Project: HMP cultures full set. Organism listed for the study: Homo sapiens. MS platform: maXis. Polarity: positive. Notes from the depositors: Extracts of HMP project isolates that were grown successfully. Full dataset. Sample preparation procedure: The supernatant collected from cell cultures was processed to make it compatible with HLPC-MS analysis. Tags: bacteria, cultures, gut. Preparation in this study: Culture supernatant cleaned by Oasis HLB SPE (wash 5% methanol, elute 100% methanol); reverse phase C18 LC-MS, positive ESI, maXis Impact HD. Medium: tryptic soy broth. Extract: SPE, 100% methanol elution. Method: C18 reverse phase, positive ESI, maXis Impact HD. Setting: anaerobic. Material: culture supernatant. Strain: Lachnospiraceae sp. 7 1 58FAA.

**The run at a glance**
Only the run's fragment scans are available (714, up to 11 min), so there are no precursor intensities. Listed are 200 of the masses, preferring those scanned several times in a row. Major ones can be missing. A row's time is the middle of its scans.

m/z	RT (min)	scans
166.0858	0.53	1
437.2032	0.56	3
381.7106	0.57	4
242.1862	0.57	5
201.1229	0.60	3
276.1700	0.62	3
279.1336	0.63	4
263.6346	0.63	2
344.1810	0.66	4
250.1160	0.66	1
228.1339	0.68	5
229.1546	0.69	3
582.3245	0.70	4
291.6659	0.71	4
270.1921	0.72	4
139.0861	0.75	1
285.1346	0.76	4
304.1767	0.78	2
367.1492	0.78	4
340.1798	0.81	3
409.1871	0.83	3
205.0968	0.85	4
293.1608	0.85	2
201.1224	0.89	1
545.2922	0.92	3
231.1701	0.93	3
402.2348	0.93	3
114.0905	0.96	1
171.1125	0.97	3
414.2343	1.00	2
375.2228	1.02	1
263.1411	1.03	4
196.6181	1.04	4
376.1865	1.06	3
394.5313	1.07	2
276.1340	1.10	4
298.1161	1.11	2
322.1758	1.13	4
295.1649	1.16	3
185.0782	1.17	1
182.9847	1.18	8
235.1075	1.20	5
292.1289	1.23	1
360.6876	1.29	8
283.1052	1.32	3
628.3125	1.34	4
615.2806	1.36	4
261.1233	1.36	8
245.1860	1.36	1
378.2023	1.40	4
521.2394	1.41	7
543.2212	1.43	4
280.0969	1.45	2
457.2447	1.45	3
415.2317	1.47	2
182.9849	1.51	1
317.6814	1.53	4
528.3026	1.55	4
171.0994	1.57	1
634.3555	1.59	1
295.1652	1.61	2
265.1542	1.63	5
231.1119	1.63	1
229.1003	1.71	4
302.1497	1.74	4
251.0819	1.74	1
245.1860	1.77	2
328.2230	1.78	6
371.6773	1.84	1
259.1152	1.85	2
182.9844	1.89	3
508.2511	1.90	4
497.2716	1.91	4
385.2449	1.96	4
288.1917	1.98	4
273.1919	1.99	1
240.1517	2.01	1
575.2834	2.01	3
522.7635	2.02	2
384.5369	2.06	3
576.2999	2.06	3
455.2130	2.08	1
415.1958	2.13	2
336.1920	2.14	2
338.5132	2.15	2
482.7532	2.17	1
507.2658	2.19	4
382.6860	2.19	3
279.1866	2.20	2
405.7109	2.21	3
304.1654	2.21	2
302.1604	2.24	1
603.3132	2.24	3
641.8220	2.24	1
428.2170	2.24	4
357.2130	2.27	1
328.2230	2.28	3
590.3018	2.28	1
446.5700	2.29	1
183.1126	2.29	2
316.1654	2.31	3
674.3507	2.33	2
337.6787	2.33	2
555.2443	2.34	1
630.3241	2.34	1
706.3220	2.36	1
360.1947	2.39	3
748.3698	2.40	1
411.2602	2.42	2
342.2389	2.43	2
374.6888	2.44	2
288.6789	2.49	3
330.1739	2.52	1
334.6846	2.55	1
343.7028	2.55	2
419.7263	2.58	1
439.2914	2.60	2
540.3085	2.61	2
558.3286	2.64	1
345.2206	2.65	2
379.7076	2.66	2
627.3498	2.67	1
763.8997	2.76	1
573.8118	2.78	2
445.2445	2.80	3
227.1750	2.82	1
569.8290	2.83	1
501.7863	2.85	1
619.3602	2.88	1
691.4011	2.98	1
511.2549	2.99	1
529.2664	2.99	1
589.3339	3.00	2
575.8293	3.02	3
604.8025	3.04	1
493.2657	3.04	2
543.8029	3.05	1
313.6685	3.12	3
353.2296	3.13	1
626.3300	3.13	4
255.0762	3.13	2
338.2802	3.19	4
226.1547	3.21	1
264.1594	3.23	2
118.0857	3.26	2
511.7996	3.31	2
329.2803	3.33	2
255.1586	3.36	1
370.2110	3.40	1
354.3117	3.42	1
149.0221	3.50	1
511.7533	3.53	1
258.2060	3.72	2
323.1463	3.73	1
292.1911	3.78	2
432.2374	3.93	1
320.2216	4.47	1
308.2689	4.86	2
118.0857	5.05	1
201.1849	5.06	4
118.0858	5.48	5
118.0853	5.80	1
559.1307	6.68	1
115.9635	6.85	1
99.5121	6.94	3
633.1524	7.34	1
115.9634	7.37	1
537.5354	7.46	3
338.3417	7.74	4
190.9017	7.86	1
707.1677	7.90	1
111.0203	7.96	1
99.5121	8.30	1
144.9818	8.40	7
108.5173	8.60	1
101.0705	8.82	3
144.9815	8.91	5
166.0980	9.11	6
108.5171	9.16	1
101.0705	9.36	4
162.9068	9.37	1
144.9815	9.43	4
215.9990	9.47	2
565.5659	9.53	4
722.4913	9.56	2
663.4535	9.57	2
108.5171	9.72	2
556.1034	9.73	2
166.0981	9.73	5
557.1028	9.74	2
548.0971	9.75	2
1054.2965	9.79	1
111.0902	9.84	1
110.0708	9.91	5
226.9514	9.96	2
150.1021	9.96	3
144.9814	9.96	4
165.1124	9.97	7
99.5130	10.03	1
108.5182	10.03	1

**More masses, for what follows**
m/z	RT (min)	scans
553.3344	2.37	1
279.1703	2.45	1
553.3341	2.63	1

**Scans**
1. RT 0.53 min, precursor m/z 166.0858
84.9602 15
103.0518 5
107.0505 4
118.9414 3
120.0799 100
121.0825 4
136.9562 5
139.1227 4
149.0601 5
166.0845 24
[M+H]+ of C9H11NO2, probably Phenylalanine, NC(Cc1ccccc1)C(=O)O. This scan alone may not settle the call.
Peak assignments: 120.0799: C8H10N+ phenylalanine immonium; 149.0601: C9H9O2+ loss of NH3; 166.0845: C9H12NO2+ precursor
Possible structures for C9H11NO2 [M+H]+ (probability): Phenylalanine, NC(Cc1ccccc1)C(=O)O, p=73%; not listed, p=27%

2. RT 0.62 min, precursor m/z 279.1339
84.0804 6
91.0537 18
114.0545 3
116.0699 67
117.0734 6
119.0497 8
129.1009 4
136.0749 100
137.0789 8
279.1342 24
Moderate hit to tyrosyl-proline, NC(Cc1ccc(O)cc1)C(=O)N1CCCC1C(=O)O; C14H18N2O4 as [M+H]+. The formula is firmer than the structure.
Peak assignments: 84.0804: C5H10N+ loss of C9H9NO4; 91.0537: C7H7+ loss of C7H12N2O4; 114.0545: C5H8NO2+ loss of C9H11NO2; 116.0699: C5H10NO2+ loss of C9H9NO2; 119.0497: C8H7O+ loss of C6H12N2O3; 136.0749: C8H10NO+ loss of C6H9NO3; 279.1342: C14H19N2O4+ precursor

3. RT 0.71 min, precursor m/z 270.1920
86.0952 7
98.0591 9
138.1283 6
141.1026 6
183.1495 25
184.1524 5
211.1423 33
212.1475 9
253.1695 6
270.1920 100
[M+H]+ of C12H23N5O2; a weak lead is cyclo(L-Leu-Arg), CC(C)CC1NC(=O)C(CCCNC(=N)N)NC1=O or something close to it. Likely class: Carboxylic acids and derivatives.
Peak assignments: 86.0952: C5H12N+ loss of C7H12N4O2; 98.0591: C5H8NO+ loss of C7H16N4O; 138.1283: C9H16N+ loss of C3H8N4O2; 141.1026: C7H13N2O+ loss of C5H11N3O; 183.1495: C10H19N2O+ loss of C2H5N3O; 270.1920: C12H24N5O2+ precursor

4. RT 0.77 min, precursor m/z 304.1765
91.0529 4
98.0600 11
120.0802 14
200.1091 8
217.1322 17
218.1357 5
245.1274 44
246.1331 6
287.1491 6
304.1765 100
[M+H]+ of C15H21N5O2; probably N=C(N)NCCCC1NC(=O)C(Cc2ccccc2)NC1=O or a near isomer.
Peak assignments: 91.0529: C7H7+; 98.0600: C5H8NO+; 120.0802: C8H10N+ loss of C7H12N4O2; 217.1322: C13H17N2O+ loss of C2H5N3O; 245.1274: C14H17N2O2+ loss of CH5N3; 287.1491: C15H19N4O2+ loss of NH3; 304.1765: C15H22N5O2+ precursor

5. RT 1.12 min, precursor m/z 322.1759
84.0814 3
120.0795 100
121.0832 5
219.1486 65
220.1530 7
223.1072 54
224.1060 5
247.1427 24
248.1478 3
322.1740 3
[M+H]+ of C16H23N3O4; probably Val-Phe-Gly, CC(C)C(N)C(=O)NC(Cc1ccccc1)C(=O)NCC(=O)O or a near isomer.
Peak assignments: 120.0795: C8H10N+; 219.1486: C13H19N2O+ loss of C3H5NO3; 223.1072: C11H15N2O3+ loss of C5H9NO; 224.1060: C15H14NO+; 247.1427: C14H19N2O2+ loss of C2H5NO2; 322.1740: C16H24N3O4+ precursor

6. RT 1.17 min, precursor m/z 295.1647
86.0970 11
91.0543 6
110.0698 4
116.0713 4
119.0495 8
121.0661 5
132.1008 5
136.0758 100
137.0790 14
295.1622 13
[M+H]+ of C15H22N2O4; probably H-Tyr-Ile-OH, CCC(C)C(NC(=O)C(N)Cc1ccc(O)cc1)C(=O)O or a near isomer. This scan alone may not settle the call.
Peak assignments: 86.0970: C5H12N+; 91.0543: C7H7+; 116.0713: C5H10NO2+ loss of C10H13NO2; 119.0495: C8H7O+ loss of C7H16N2O3; 132.1008: C6H14NO2+ loss of C9H9NO2; 136.0758: C8H10NO+ loss of C7H13NO3; 295.1622: C15H23N2O4+ precursor
Possible structures for C15H22N2O4 [M+H]+ (probability): H-Tyr-Ile-OH, CCC(C)C(NC(=O)C(N)Cc1ccc(O)cc1)C(=O)O, p=7%; H-Tyr-Leu-OH, CC(C)CC(NC(=O)C(N)Cc1ccc(O)cc1)C(=O)O, p=4%; not listed, p=89%

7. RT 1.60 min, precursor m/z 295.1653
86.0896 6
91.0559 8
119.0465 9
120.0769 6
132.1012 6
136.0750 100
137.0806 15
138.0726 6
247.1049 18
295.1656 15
[M+H]+ of C15H22N2O4; a weak lead is H-Tyr-Leu-OH, CC(C)CC(NC(=O)C(N)Cc1ccc(O)cc1)C(=O)O or something close to it.
Peak assignments: 132.1012: C6H14NO2+ loss of C9H9NO2; 136.0750: C8H10NO+ loss of C7H13NO3; 295.1656: C15H23N2O4+ precursor
Possible structures for C15H22N2O4 [M+H]+ (probability): H-Tyr-Leu-OH, CC(C)CC(NC(=O)C(N)Cc1ccc(O)cc1)C(=O)O, p=5%; H-Tyr-Ile-OH, CCC(C)C(NC(=O)C(N)Cc1ccc(O)cc1)C(=O)O, p=5%; not listed, p=90%

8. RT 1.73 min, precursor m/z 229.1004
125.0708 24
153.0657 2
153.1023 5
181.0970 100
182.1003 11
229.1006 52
[M+H]+ of C10H16N2O2S; a weak lead is cyclo(methionylpropyl), CSCCC1NC(=O)C2CCCN2C1=O or something close to it.
Peak assignments: 125.0708: C6H9N2O+ loss of C4H8OS; 153.1023: C8H13N2O+ loss of C2H4OS; 181.0970: C9H13N2O2+ loss of CH4S; 229.1006: C10H17N2O2S+ precursor

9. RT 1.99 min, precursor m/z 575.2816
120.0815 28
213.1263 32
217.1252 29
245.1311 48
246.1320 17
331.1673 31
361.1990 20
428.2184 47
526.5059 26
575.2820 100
[M+H]+ of C27H38N6O8; a weak lead is NC(=O)CCC(NC(=O)C1CCCN1C(=O)C1CCCN1C(=O)C(N)Cc1ccccc1)C(=O)NC(CO)C(=O)O or something close to it. This scan alone may not settle the call.
Peak assignments: 120.0815: C8H10N+; 213.1263: C15H17O+; 245.1311: C19H17+; 331.1673: C23H23O2+; 428.2184: C23H30N3O5+ loss of C4H9N3O3; 575.2820: C27H39N6O8+ precursor

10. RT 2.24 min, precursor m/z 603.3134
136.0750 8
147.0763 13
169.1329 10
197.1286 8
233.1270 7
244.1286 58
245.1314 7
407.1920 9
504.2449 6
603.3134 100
[M+H]+ of C29H42N6O8; probably CC(C)C(N)C(=O)N1CCCC1C(=O)NC(Cc1ccc(O)cc1)C(=O)N1CCCC1C(=O)NC(CCC(N)=O)C(=O)O or a near isomer. Likely class: Polypeptides.
Peak assignments: 136.0750: C8H10NO+; 147.0763: C5H11N2O3+; 169.1329: C9H17N2O+; 197.1286: C10H17N2O2+; 233.1270: C13H17N2O2+; 244.1286: C10H18N3O4+; 407.1920: C19H27N4O6+ loss of C10H16N2O2; 504.2449: C24H34N5O7+ loss of C5H9NO; 603.3134: C29H43N6O8+ precursor

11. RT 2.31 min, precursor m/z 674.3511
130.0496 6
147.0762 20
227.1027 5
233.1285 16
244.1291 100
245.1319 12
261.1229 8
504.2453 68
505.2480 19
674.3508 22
[M+H]+ of C32H47N7O9; a weak lead is CC(N)C(=O)NC(C(=O)N1CCCC1C(=O)NC(Cc1ccc(O)cc1)C(=O)N1CCCC1C(=O)NC(CCC(N)=O)C(=O)O)C(C)C or something close to it.
Peak assignments: 130.0496: C5H8NO3+; 147.0762: C5H11N2O3+; 233.1285: C13H17N2O2+; 261.1229: C14H17N2O3+; 674.3508: C32H48N7O9+ precursor

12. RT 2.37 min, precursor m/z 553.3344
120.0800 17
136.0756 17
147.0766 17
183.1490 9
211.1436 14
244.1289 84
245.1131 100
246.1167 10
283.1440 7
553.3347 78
[M+H]+ of C26H44N6O7; a weak lead is CC(C)CC(N)C(=O)N1CCCC1C(=O)NC(C(=O)N1CCCC1C(=O)NC(CCC(N)=O)C(=O)O)C(C)C or something close to it.
Peak assignments: 120.0800: C8H10N+; 136.0756: C8H10NO+; 147.0766: C5H11N2O3+; 183.1490: C10H19N2O+; 211.1436: C11H19N2O2+; 244.1289: C10H18N3O4+; 283.1440: C17H19N2O2+; 553.3347: C26H45N6O7+ precursor

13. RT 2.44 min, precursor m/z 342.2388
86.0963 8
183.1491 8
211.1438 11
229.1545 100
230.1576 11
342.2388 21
Putatively diprotin A (C17H31N3O4, [M+H]+): CCC(C)C(N)C(=O)N1CCCC1C(=O)NC(C(=O)O)C(C)CC Isomers are not excluded.
Peak assignments: 86.0963: C5H12N+; 183.1491: C10H19N2O+ loss of C7H13NO3; 211.1438: C11H19N2O2+ loss of C6H13NO2; 229.1545: C11H21N2O3+ loss of C6H11NO; 342.2388: C17H32N3O4+ precursor

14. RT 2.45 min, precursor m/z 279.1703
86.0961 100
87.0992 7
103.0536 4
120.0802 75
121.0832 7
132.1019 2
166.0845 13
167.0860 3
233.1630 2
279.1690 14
[M+H]+, C15H22N2O3, CC(C)CC(N)C(=O)NC(Cc1ccccc1)C(=O)O, H-Leu-Phe-OH [level 2] Stereochemistry is not determined.
Peak assignments: 86.0961: C5H12N+ loss of C10H11NO3; 103.0536: C8H7+ loss of C7H16N2O3; 120.0802: C8H10N+ loss of C7H13NO3; 279.1690: C15H23N2O3+ precursor

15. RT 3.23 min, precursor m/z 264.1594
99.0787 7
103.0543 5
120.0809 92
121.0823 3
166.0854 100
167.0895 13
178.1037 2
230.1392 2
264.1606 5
Putatively Phe-C6:0 (C15H21NO3, [M+H]+): CCCCCC(=O)NC(Cc1ccccc1)C(=O)O.
Peak assignments: 103.0543: C8H7+ loss of C7H15NO3; 120.0809: C8H10N+ phenylalanine immonium; 166.0854: C9H12NO2+ loss of C6H10O; 264.1606: C15H22NO3+ precursor

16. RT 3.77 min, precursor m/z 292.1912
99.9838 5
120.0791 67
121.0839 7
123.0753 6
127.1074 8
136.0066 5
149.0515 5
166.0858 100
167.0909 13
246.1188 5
[M+H]+ of C17H25NO3; probably Phe-C8:0, CCCCCCCC(=O)NC(Cc1ccccc1)C(=O)O or a near isomer. This scan alone may not settle the call.
Peak assignments: 166.0858: C9H12NO2+ loss of C8H14O
Possible structures for C17H25NO3 [M+H]+ (probability): Phe-C8:0, CCCCCCCC(=O)NC(Cc1ccccc1)C(=O)O, p=38%; not listed, p=62%

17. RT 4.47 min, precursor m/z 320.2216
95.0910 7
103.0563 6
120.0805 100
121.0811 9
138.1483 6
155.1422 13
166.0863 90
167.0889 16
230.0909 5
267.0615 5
[M+H]+ of C19H29NO3; a weak lead is Phe-C10:0, CCCCCCCCCC(=O)NC(Cc1ccccc1)C(=O)O or something close to it. Likely class: Carboxylic acids and derivatives. This scan alone may not settle the call.
Peak assignments: 120.0805: C8H10N+; 155.1422: C10H19O+ loss of C9H11NO2; 166.0863: C9H12NO2+ loss of C10H18O
Possible structures for C19H29NO3 [M+H]+ (probability): Phe-C10:0, CCCCCCCCCC(=O)NC(Cc1ccccc1)C(=O)O, p=39%; 2-(3,7-dimethyloctanoylamino)-3-phenylpropanoic acid, CC(C)CCCC(C)CC(=O)NC(Cc1ccccc1)C(=O)O, p=3%; not listed, p=58%

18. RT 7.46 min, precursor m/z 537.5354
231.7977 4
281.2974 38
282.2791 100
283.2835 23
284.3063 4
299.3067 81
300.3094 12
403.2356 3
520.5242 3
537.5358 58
[M+H]+ of C34H68N2O2; a weak lead is N-[2-(hexadecanoylamino)ethyl]hexadecanamide, CCCCCCCCCCCCCCCC(=O)NCCNC(=O)CCCCCCCCCCCCCCC or something close to it. This scan alone may not settle the call.
Peak assignments: 282.2791: C18H36NO+; 299.3067: C18H39N2O+; 537.5358: C34H69N2O2+ precursor

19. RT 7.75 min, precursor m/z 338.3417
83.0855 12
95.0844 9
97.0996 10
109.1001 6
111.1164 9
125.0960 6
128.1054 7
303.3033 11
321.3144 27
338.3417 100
FA 22:1 amide, C22H43NO, [M+H]+ (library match). The chain is known only by its carbons and double bonds.
Peak assignments: 83.0855: C6H11+; 95.0844: C7H11+; 109.1001: C8H13+; 111.1164: C8H15+; 125.0960: C8H13O+; 128.1054: C7H14NO+; 303.3033: C22H39+ loss of H2O + NH3; 321.3144: C22H41O+ loss of NH3; 338.3417: C22H44NO+ precursor

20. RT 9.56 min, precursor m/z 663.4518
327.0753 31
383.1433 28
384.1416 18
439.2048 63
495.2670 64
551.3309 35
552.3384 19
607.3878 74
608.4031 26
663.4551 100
Tentative: Tris(2,4-di-tert-butylphenyl)phosphate (C42H63O4P, [M+H]+), c1(C(C)(C)C)ccc(OP(=O)(Oc2ccc(C(C)(C)C)cc2C(C)(C)C)Oc2ccc(C(C)(C)C)cc2C(C)(C)C)c(C(C)(C)C)c1, or a close isomer.
Peak assignments: 327.0753: C18H16O4P+; 439.2048: C26H32O4P+; 495.2670: C30H40O4P+ loss of C12H24; 551.3309: C34H48O4P+ loss of C8H16; 607.3878: C38H56O4P+ loss of C4H8; 663.4551: C42H64O4P+ precursor

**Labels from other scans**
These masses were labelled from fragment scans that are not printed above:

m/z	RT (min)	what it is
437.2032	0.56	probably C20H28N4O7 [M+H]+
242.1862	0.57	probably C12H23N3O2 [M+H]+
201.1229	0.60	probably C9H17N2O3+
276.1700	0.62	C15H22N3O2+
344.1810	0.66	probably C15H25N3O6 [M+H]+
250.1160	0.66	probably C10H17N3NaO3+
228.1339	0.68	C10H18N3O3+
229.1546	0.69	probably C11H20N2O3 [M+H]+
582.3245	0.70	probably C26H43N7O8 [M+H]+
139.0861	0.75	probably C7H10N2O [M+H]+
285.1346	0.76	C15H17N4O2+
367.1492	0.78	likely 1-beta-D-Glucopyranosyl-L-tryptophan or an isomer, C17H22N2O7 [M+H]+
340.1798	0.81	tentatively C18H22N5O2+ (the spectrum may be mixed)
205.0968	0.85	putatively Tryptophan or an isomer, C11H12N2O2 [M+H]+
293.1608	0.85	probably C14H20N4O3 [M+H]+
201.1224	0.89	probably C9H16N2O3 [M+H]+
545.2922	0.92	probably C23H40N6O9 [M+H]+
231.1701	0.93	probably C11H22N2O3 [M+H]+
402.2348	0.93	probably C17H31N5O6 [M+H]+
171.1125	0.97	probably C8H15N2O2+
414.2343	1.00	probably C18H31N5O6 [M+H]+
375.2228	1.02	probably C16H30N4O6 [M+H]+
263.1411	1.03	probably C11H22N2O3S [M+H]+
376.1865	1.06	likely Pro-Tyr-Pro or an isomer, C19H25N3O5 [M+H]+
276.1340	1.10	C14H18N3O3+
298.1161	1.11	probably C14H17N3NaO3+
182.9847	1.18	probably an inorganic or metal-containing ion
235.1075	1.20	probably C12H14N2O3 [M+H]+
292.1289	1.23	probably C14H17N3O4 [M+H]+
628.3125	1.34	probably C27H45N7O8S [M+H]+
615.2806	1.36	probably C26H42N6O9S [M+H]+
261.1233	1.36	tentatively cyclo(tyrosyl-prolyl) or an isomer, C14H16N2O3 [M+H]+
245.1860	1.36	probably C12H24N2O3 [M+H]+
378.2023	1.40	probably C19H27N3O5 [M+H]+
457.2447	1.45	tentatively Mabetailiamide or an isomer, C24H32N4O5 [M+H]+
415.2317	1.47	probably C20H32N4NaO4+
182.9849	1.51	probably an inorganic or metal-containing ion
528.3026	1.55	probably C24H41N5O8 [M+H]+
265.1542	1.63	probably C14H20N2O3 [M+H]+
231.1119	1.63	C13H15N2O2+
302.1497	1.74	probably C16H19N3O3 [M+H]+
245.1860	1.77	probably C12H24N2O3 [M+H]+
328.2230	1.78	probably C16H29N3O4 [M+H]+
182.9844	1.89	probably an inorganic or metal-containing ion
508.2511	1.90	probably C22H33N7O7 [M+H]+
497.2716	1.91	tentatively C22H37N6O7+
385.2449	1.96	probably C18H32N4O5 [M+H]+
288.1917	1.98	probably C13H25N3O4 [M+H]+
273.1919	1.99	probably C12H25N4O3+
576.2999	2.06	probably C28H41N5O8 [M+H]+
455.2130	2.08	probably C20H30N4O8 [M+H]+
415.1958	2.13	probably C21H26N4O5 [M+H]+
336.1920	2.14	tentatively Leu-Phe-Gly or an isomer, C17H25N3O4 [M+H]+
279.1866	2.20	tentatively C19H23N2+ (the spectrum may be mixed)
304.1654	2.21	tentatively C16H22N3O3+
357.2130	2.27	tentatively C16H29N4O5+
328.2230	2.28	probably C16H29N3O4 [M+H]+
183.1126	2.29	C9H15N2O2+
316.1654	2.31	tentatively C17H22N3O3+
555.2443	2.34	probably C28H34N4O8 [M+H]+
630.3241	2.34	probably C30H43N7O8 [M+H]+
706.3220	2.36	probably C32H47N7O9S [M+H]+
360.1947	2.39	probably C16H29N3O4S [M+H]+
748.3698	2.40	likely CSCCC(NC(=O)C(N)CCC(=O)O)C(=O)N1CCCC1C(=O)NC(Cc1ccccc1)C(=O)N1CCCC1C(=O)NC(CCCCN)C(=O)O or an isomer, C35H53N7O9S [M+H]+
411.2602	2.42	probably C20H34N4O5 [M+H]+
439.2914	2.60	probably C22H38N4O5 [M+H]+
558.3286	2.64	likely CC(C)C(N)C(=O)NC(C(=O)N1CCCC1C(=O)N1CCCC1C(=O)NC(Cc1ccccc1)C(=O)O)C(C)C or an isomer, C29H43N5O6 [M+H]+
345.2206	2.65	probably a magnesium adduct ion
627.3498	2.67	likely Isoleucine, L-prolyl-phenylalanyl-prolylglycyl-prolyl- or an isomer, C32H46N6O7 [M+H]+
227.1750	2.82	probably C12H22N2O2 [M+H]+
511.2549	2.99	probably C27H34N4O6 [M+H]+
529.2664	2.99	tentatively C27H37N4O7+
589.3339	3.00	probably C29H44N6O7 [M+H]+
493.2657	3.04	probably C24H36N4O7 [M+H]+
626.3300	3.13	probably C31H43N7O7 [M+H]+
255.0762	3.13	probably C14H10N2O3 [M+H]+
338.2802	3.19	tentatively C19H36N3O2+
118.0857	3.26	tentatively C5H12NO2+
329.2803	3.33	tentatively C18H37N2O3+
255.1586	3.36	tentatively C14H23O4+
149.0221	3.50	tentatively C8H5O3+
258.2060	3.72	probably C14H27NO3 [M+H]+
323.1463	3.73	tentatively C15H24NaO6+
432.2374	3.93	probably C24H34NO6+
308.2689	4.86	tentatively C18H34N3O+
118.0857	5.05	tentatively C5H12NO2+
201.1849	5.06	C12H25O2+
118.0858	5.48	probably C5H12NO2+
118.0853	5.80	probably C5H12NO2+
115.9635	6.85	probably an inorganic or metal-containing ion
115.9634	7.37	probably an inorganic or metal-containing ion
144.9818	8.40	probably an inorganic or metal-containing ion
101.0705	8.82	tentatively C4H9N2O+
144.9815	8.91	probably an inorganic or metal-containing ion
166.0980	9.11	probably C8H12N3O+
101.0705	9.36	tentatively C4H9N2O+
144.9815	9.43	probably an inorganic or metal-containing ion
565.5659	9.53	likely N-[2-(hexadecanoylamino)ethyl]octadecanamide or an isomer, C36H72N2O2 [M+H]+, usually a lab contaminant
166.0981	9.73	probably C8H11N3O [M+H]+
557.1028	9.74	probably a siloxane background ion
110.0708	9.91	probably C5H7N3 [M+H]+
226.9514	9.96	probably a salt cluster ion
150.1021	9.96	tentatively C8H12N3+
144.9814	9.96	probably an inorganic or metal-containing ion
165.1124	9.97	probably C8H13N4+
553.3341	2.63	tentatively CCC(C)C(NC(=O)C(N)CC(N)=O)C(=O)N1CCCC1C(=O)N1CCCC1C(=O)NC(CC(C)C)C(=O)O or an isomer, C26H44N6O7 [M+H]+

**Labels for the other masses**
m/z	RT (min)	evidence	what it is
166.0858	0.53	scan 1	likely Phenylalanine, C9H11NO2 [M+H]+
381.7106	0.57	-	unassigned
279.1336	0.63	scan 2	tentatively tyrosyl-proline or an isomer, C14H18N2O4 [M+H]+
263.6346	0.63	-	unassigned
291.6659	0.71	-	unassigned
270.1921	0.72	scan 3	tentatively cyclo(L-Leu-Arg) or an isomer, C12H23N5O2 [M+H]+
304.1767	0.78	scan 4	likely N=C(N)NCCCC1NC(=O)C(Cc2ccccc2)NC1=O or an isomer, C15H21N5O2 [M+H]+
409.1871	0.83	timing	probably [2M+H]+ of the molecule that gives 205.0968 (putatively Tryptophan or an isomer)
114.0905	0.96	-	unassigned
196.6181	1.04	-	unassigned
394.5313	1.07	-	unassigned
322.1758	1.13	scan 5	likely Val-Phe-Gly or an isomer, C16H23N3O4 [M+H]+
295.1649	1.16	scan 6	likely H-Tyr-Ile-OH or an isomer, C15H22N2O4 [M+H]+
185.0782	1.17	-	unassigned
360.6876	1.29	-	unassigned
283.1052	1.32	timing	probably [M+Na]+ of the molecule that gives 261.1233 (tentatively cyclo(tyrosyl-prolyl) or an isomer)
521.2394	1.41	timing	probably [2M+H]+ of the molecule that gives 261.1233 (tentatively cyclo(tyrosyl-prolyl) or an isomer)
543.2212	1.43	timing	probably [2M+Na]+ of the molecule that gives 261.1233 (tentatively cyclo(tyrosyl-prolyl) or an isomer)
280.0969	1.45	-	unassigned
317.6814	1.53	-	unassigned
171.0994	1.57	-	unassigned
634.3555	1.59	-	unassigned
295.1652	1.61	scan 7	tentatively H-Tyr-Leu-OH or an isomer, C15H22N2O4 [M+H]+
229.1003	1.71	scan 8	tentatively cyclo(methionylpropyl) or an isomer, C10H16N2O2S [M+H]+
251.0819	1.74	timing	probably [M+Na]+ of the molecule that gives 229.1003 (tentatively cyclo(methionylpropyl) or an isomer)
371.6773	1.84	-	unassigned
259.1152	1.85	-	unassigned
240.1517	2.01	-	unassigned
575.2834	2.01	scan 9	tentatively NC(=O)CCC(NC(=O)C1CCCN1C(=O)C1CCCN1C(=O)C(N)Cc1ccccc1)C(=O)NC(CO)C(=O)O or an isomer, C27H38N6O8 [M+H]+
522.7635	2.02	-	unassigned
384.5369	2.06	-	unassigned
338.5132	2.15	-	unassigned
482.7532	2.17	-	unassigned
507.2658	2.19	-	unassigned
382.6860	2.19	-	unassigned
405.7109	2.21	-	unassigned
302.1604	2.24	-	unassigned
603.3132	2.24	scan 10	likely CC(C)C(N)C(=O)N1CCCC1C(=O)NC(Cc1ccc(O)cc1)C(=O)N1CCCC1C(=O)NC(CCC(N)=O)C(=O)O or an isomer, C29H42N6O8 [M+H]+
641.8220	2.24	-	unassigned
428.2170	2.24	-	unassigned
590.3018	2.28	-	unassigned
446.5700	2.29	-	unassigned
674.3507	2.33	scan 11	tentatively CC(N)C(=O)NC(C(=O)N1CCCC1C(=O)NC(Cc1ccc(O)cc1)C(=O)N1CCCC1C(=O)NC(CCC(N)=O)C(=O)O)C(C)C or an isomer, C32H47N7O9 [M+H]+
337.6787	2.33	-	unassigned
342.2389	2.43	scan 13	putatively diprotin A or an isomer, C17H31N3O4 [M+H]+
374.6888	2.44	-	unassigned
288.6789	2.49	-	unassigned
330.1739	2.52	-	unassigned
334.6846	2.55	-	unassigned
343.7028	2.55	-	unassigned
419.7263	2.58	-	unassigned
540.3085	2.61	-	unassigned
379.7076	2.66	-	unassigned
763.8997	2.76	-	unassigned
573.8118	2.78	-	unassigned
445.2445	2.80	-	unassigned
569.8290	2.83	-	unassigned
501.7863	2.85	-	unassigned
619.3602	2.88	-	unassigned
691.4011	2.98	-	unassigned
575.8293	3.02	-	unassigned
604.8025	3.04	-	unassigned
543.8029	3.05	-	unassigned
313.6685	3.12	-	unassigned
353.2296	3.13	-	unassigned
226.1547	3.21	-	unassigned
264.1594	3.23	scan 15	putatively Phe-C6:0, C15H21NO3 [M+H]+
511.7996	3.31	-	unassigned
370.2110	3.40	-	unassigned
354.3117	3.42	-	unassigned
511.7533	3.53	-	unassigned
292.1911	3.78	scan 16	likely Phe-C8:0 or an isomer, C17H25NO3 [M+H]+
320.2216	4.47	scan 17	tentatively Phe-C10:0 or an isomer, C19H29NO3 [M+H]+
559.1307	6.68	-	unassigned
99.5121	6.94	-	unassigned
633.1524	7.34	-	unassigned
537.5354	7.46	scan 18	tentatively N-[2-(hexadecanoylamino)ethyl]hexadecanamide or an isomer, C34H68N2O2 [M+H]+, usually a lab contaminant
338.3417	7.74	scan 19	putatively FA 22:1 amide, C22H43NO [M+H]+, usually a lab contaminant
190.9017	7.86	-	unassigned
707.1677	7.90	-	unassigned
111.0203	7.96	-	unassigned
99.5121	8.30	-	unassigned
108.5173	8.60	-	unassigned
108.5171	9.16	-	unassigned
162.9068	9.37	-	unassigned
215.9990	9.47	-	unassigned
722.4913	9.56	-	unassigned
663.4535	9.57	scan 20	tentatively Tris(2,4-di-tert-butylphenyl)phosphate or an isomer, C42H63O4P [M+H]+, usually a lab contaminant
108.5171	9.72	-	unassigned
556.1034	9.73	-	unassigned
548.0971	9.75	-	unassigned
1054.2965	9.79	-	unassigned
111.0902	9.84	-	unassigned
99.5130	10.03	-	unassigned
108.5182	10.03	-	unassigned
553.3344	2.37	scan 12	tentatively CC(C)CC(N)C(=O)N1CCCC1C(=O)NC(C(=O)N1CCCC1C(=O)NC(CCC(N)=O)C(=O)O)C(C)C or an isomer, C26H44N6O7 [M+H]+
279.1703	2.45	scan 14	putatively H-Leu-Phe-OH or an isomer, C15H22N2O3 [M+H]+

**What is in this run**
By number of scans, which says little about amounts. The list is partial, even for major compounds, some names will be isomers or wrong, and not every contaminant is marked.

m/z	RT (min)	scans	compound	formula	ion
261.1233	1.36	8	tentatively cyclo(tyrosyl-prolyl) or an isomer	C14H16N2O3	[M+H]+
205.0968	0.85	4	putatively Tryptophan or an isomer	C11H12N2O2	[M+H]+
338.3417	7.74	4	putatively FA 22:1 amide, usually a lab contaminant	C22H43NO	[M+H]+
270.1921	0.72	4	tentatively cyclo(L-Leu-Arg) or an isomer	C12H23N5O2	[M+H]+
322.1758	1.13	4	likely Val-Phe-Gly or an isomer	C16H23N3O4	[M+H]+
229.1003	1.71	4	tentatively cyclo(methionylpropyl) or an isomer	C10H16N2O2S	[M+H]+
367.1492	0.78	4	likely 1-beta-D-Glucopyranosyl-L-tryptophan or an isomer	C17H22N2O7	[M+H]+
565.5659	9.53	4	likely N-[2-(hexadecanoylamino)ethyl]octadecanamide or an isomer, usually a lab contaminant	C36H72N2O2	[M+H]+
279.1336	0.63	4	tentatively tyrosyl-proline or an isomer	C14H18N2O4	[M+H]+
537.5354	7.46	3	tentatively N-[2-(hexadecanoylamino)ethyl]hexadecanamide or an isomer, usually a lab contaminant	C34H68N2O2	[M+H]+
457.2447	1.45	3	tentatively Mabetailiamide or an isomer	C24H32N4O5	[M+H]+
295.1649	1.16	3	likely H-Tyr-Ile-OH or an isomer	C15H22N2O4	[M+H]+
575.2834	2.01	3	tentatively NC(=O)CCC(NC(=O)C1CCCN1C(=O)C1CCCN1C(=O)C(N)Cc1ccccc1)C(=O)NC(CO)C(=O)O or an isomer	C27H38N6O8	[M+H]+
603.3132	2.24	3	likely CC(C)C(N)C(=O)N1CCCC1C(=O)NC(Cc1ccc(O)cc1)C(=O)N1CCCC1C(=O)NC(CCC(N)=O)C(=O)O or an isomer	C29H42N6O8	[M+H]+
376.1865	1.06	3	likely Pro-Tyr-Pro or an isomer	C19H25N3O5	[M+H]+
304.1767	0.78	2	likely N=C(N)NCCCC1NC(=O)C(Cc2ccccc2)NC1=O or an isomer	C15H21N5O2	[M+H]+
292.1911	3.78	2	likely Phe-C8:0 or an isomer	C17H25NO3	[M+H]+
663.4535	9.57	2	tentatively Tris(2,4-di-tert-butylphenyl)phosphate or an isomer, usually a lab contaminant	C42H63O4P	[M+H]+
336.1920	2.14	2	tentatively Leu-Phe-Gly or an isomer	C17H25N3O4	[M+H]+
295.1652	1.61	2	tentatively H-Tyr-Leu-OH or an isomer	C15H22N2O4	[M+H]+
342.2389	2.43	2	putatively diprotin A or an isomer	C17H31N3O4	[M+H]+
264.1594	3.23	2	putatively Phe-C6:0	C15H21NO3	[M+H]+
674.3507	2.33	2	tentatively CC(N)C(=O)NC(C(=O)N1CCCC1C(=O)NC(Cc1ccc(O)cc1)C(=O)N1CCCC1C(=O)NC(CCC(N)=O)C(=O)O)C(C)C or an isomer	C32H47N7O9	[M+H]+
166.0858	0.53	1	likely Phenylalanine	C9H11NO2	[M+H]+
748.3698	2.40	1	likely CSCCC(NC(=O)C(N)CCC(=O)O)C(=O)N1CCCC1C(=O)NC(Cc1ccccc1)C(=O)N1CCCC1C(=O)NC(CCCCN)C(=O)O or an isomer	C35H53N7O9S	[M+H]+
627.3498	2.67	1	likely Isoleucine, L-prolyl-phenylalanyl-prolylglycyl-prolyl- or an isomer	C32H46N6O7	[M+H]+
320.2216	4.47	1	tentatively Phe-C10:0 or an isomer	C19H29NO3	[M+H]+
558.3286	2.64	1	likely CC(C)C(N)C(=O)NC(C(=O)N1CCCC1C(=O)N1CCCC1C(=O)NC(Cc1ccccc1)C(=O)O)C(C)C or an isomer	C29H43N5O6	[M+H]+
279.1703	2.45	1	putatively H-Leu-Phe-OH or an isomer	C15H22N2O3	[M+H]+
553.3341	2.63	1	tentatively CCC(C)C(NC(=O)C(N)CC(N)=O)C(=O)N1CCCC1C(=O)N1CCCC1C(=O)NC(CC(C)C)C(=O)O or an isomer	C26H44N6O7	[M+H]+
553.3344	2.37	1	tentatively CC(C)CC(N)C(=O)N1CCCC1C(=O)NC(C(=O)N1CCCC1C(=O)NC(CCC(N)=O)C(=O)O)C(C)C or an isomer	C26H44N6O7	[M+H]+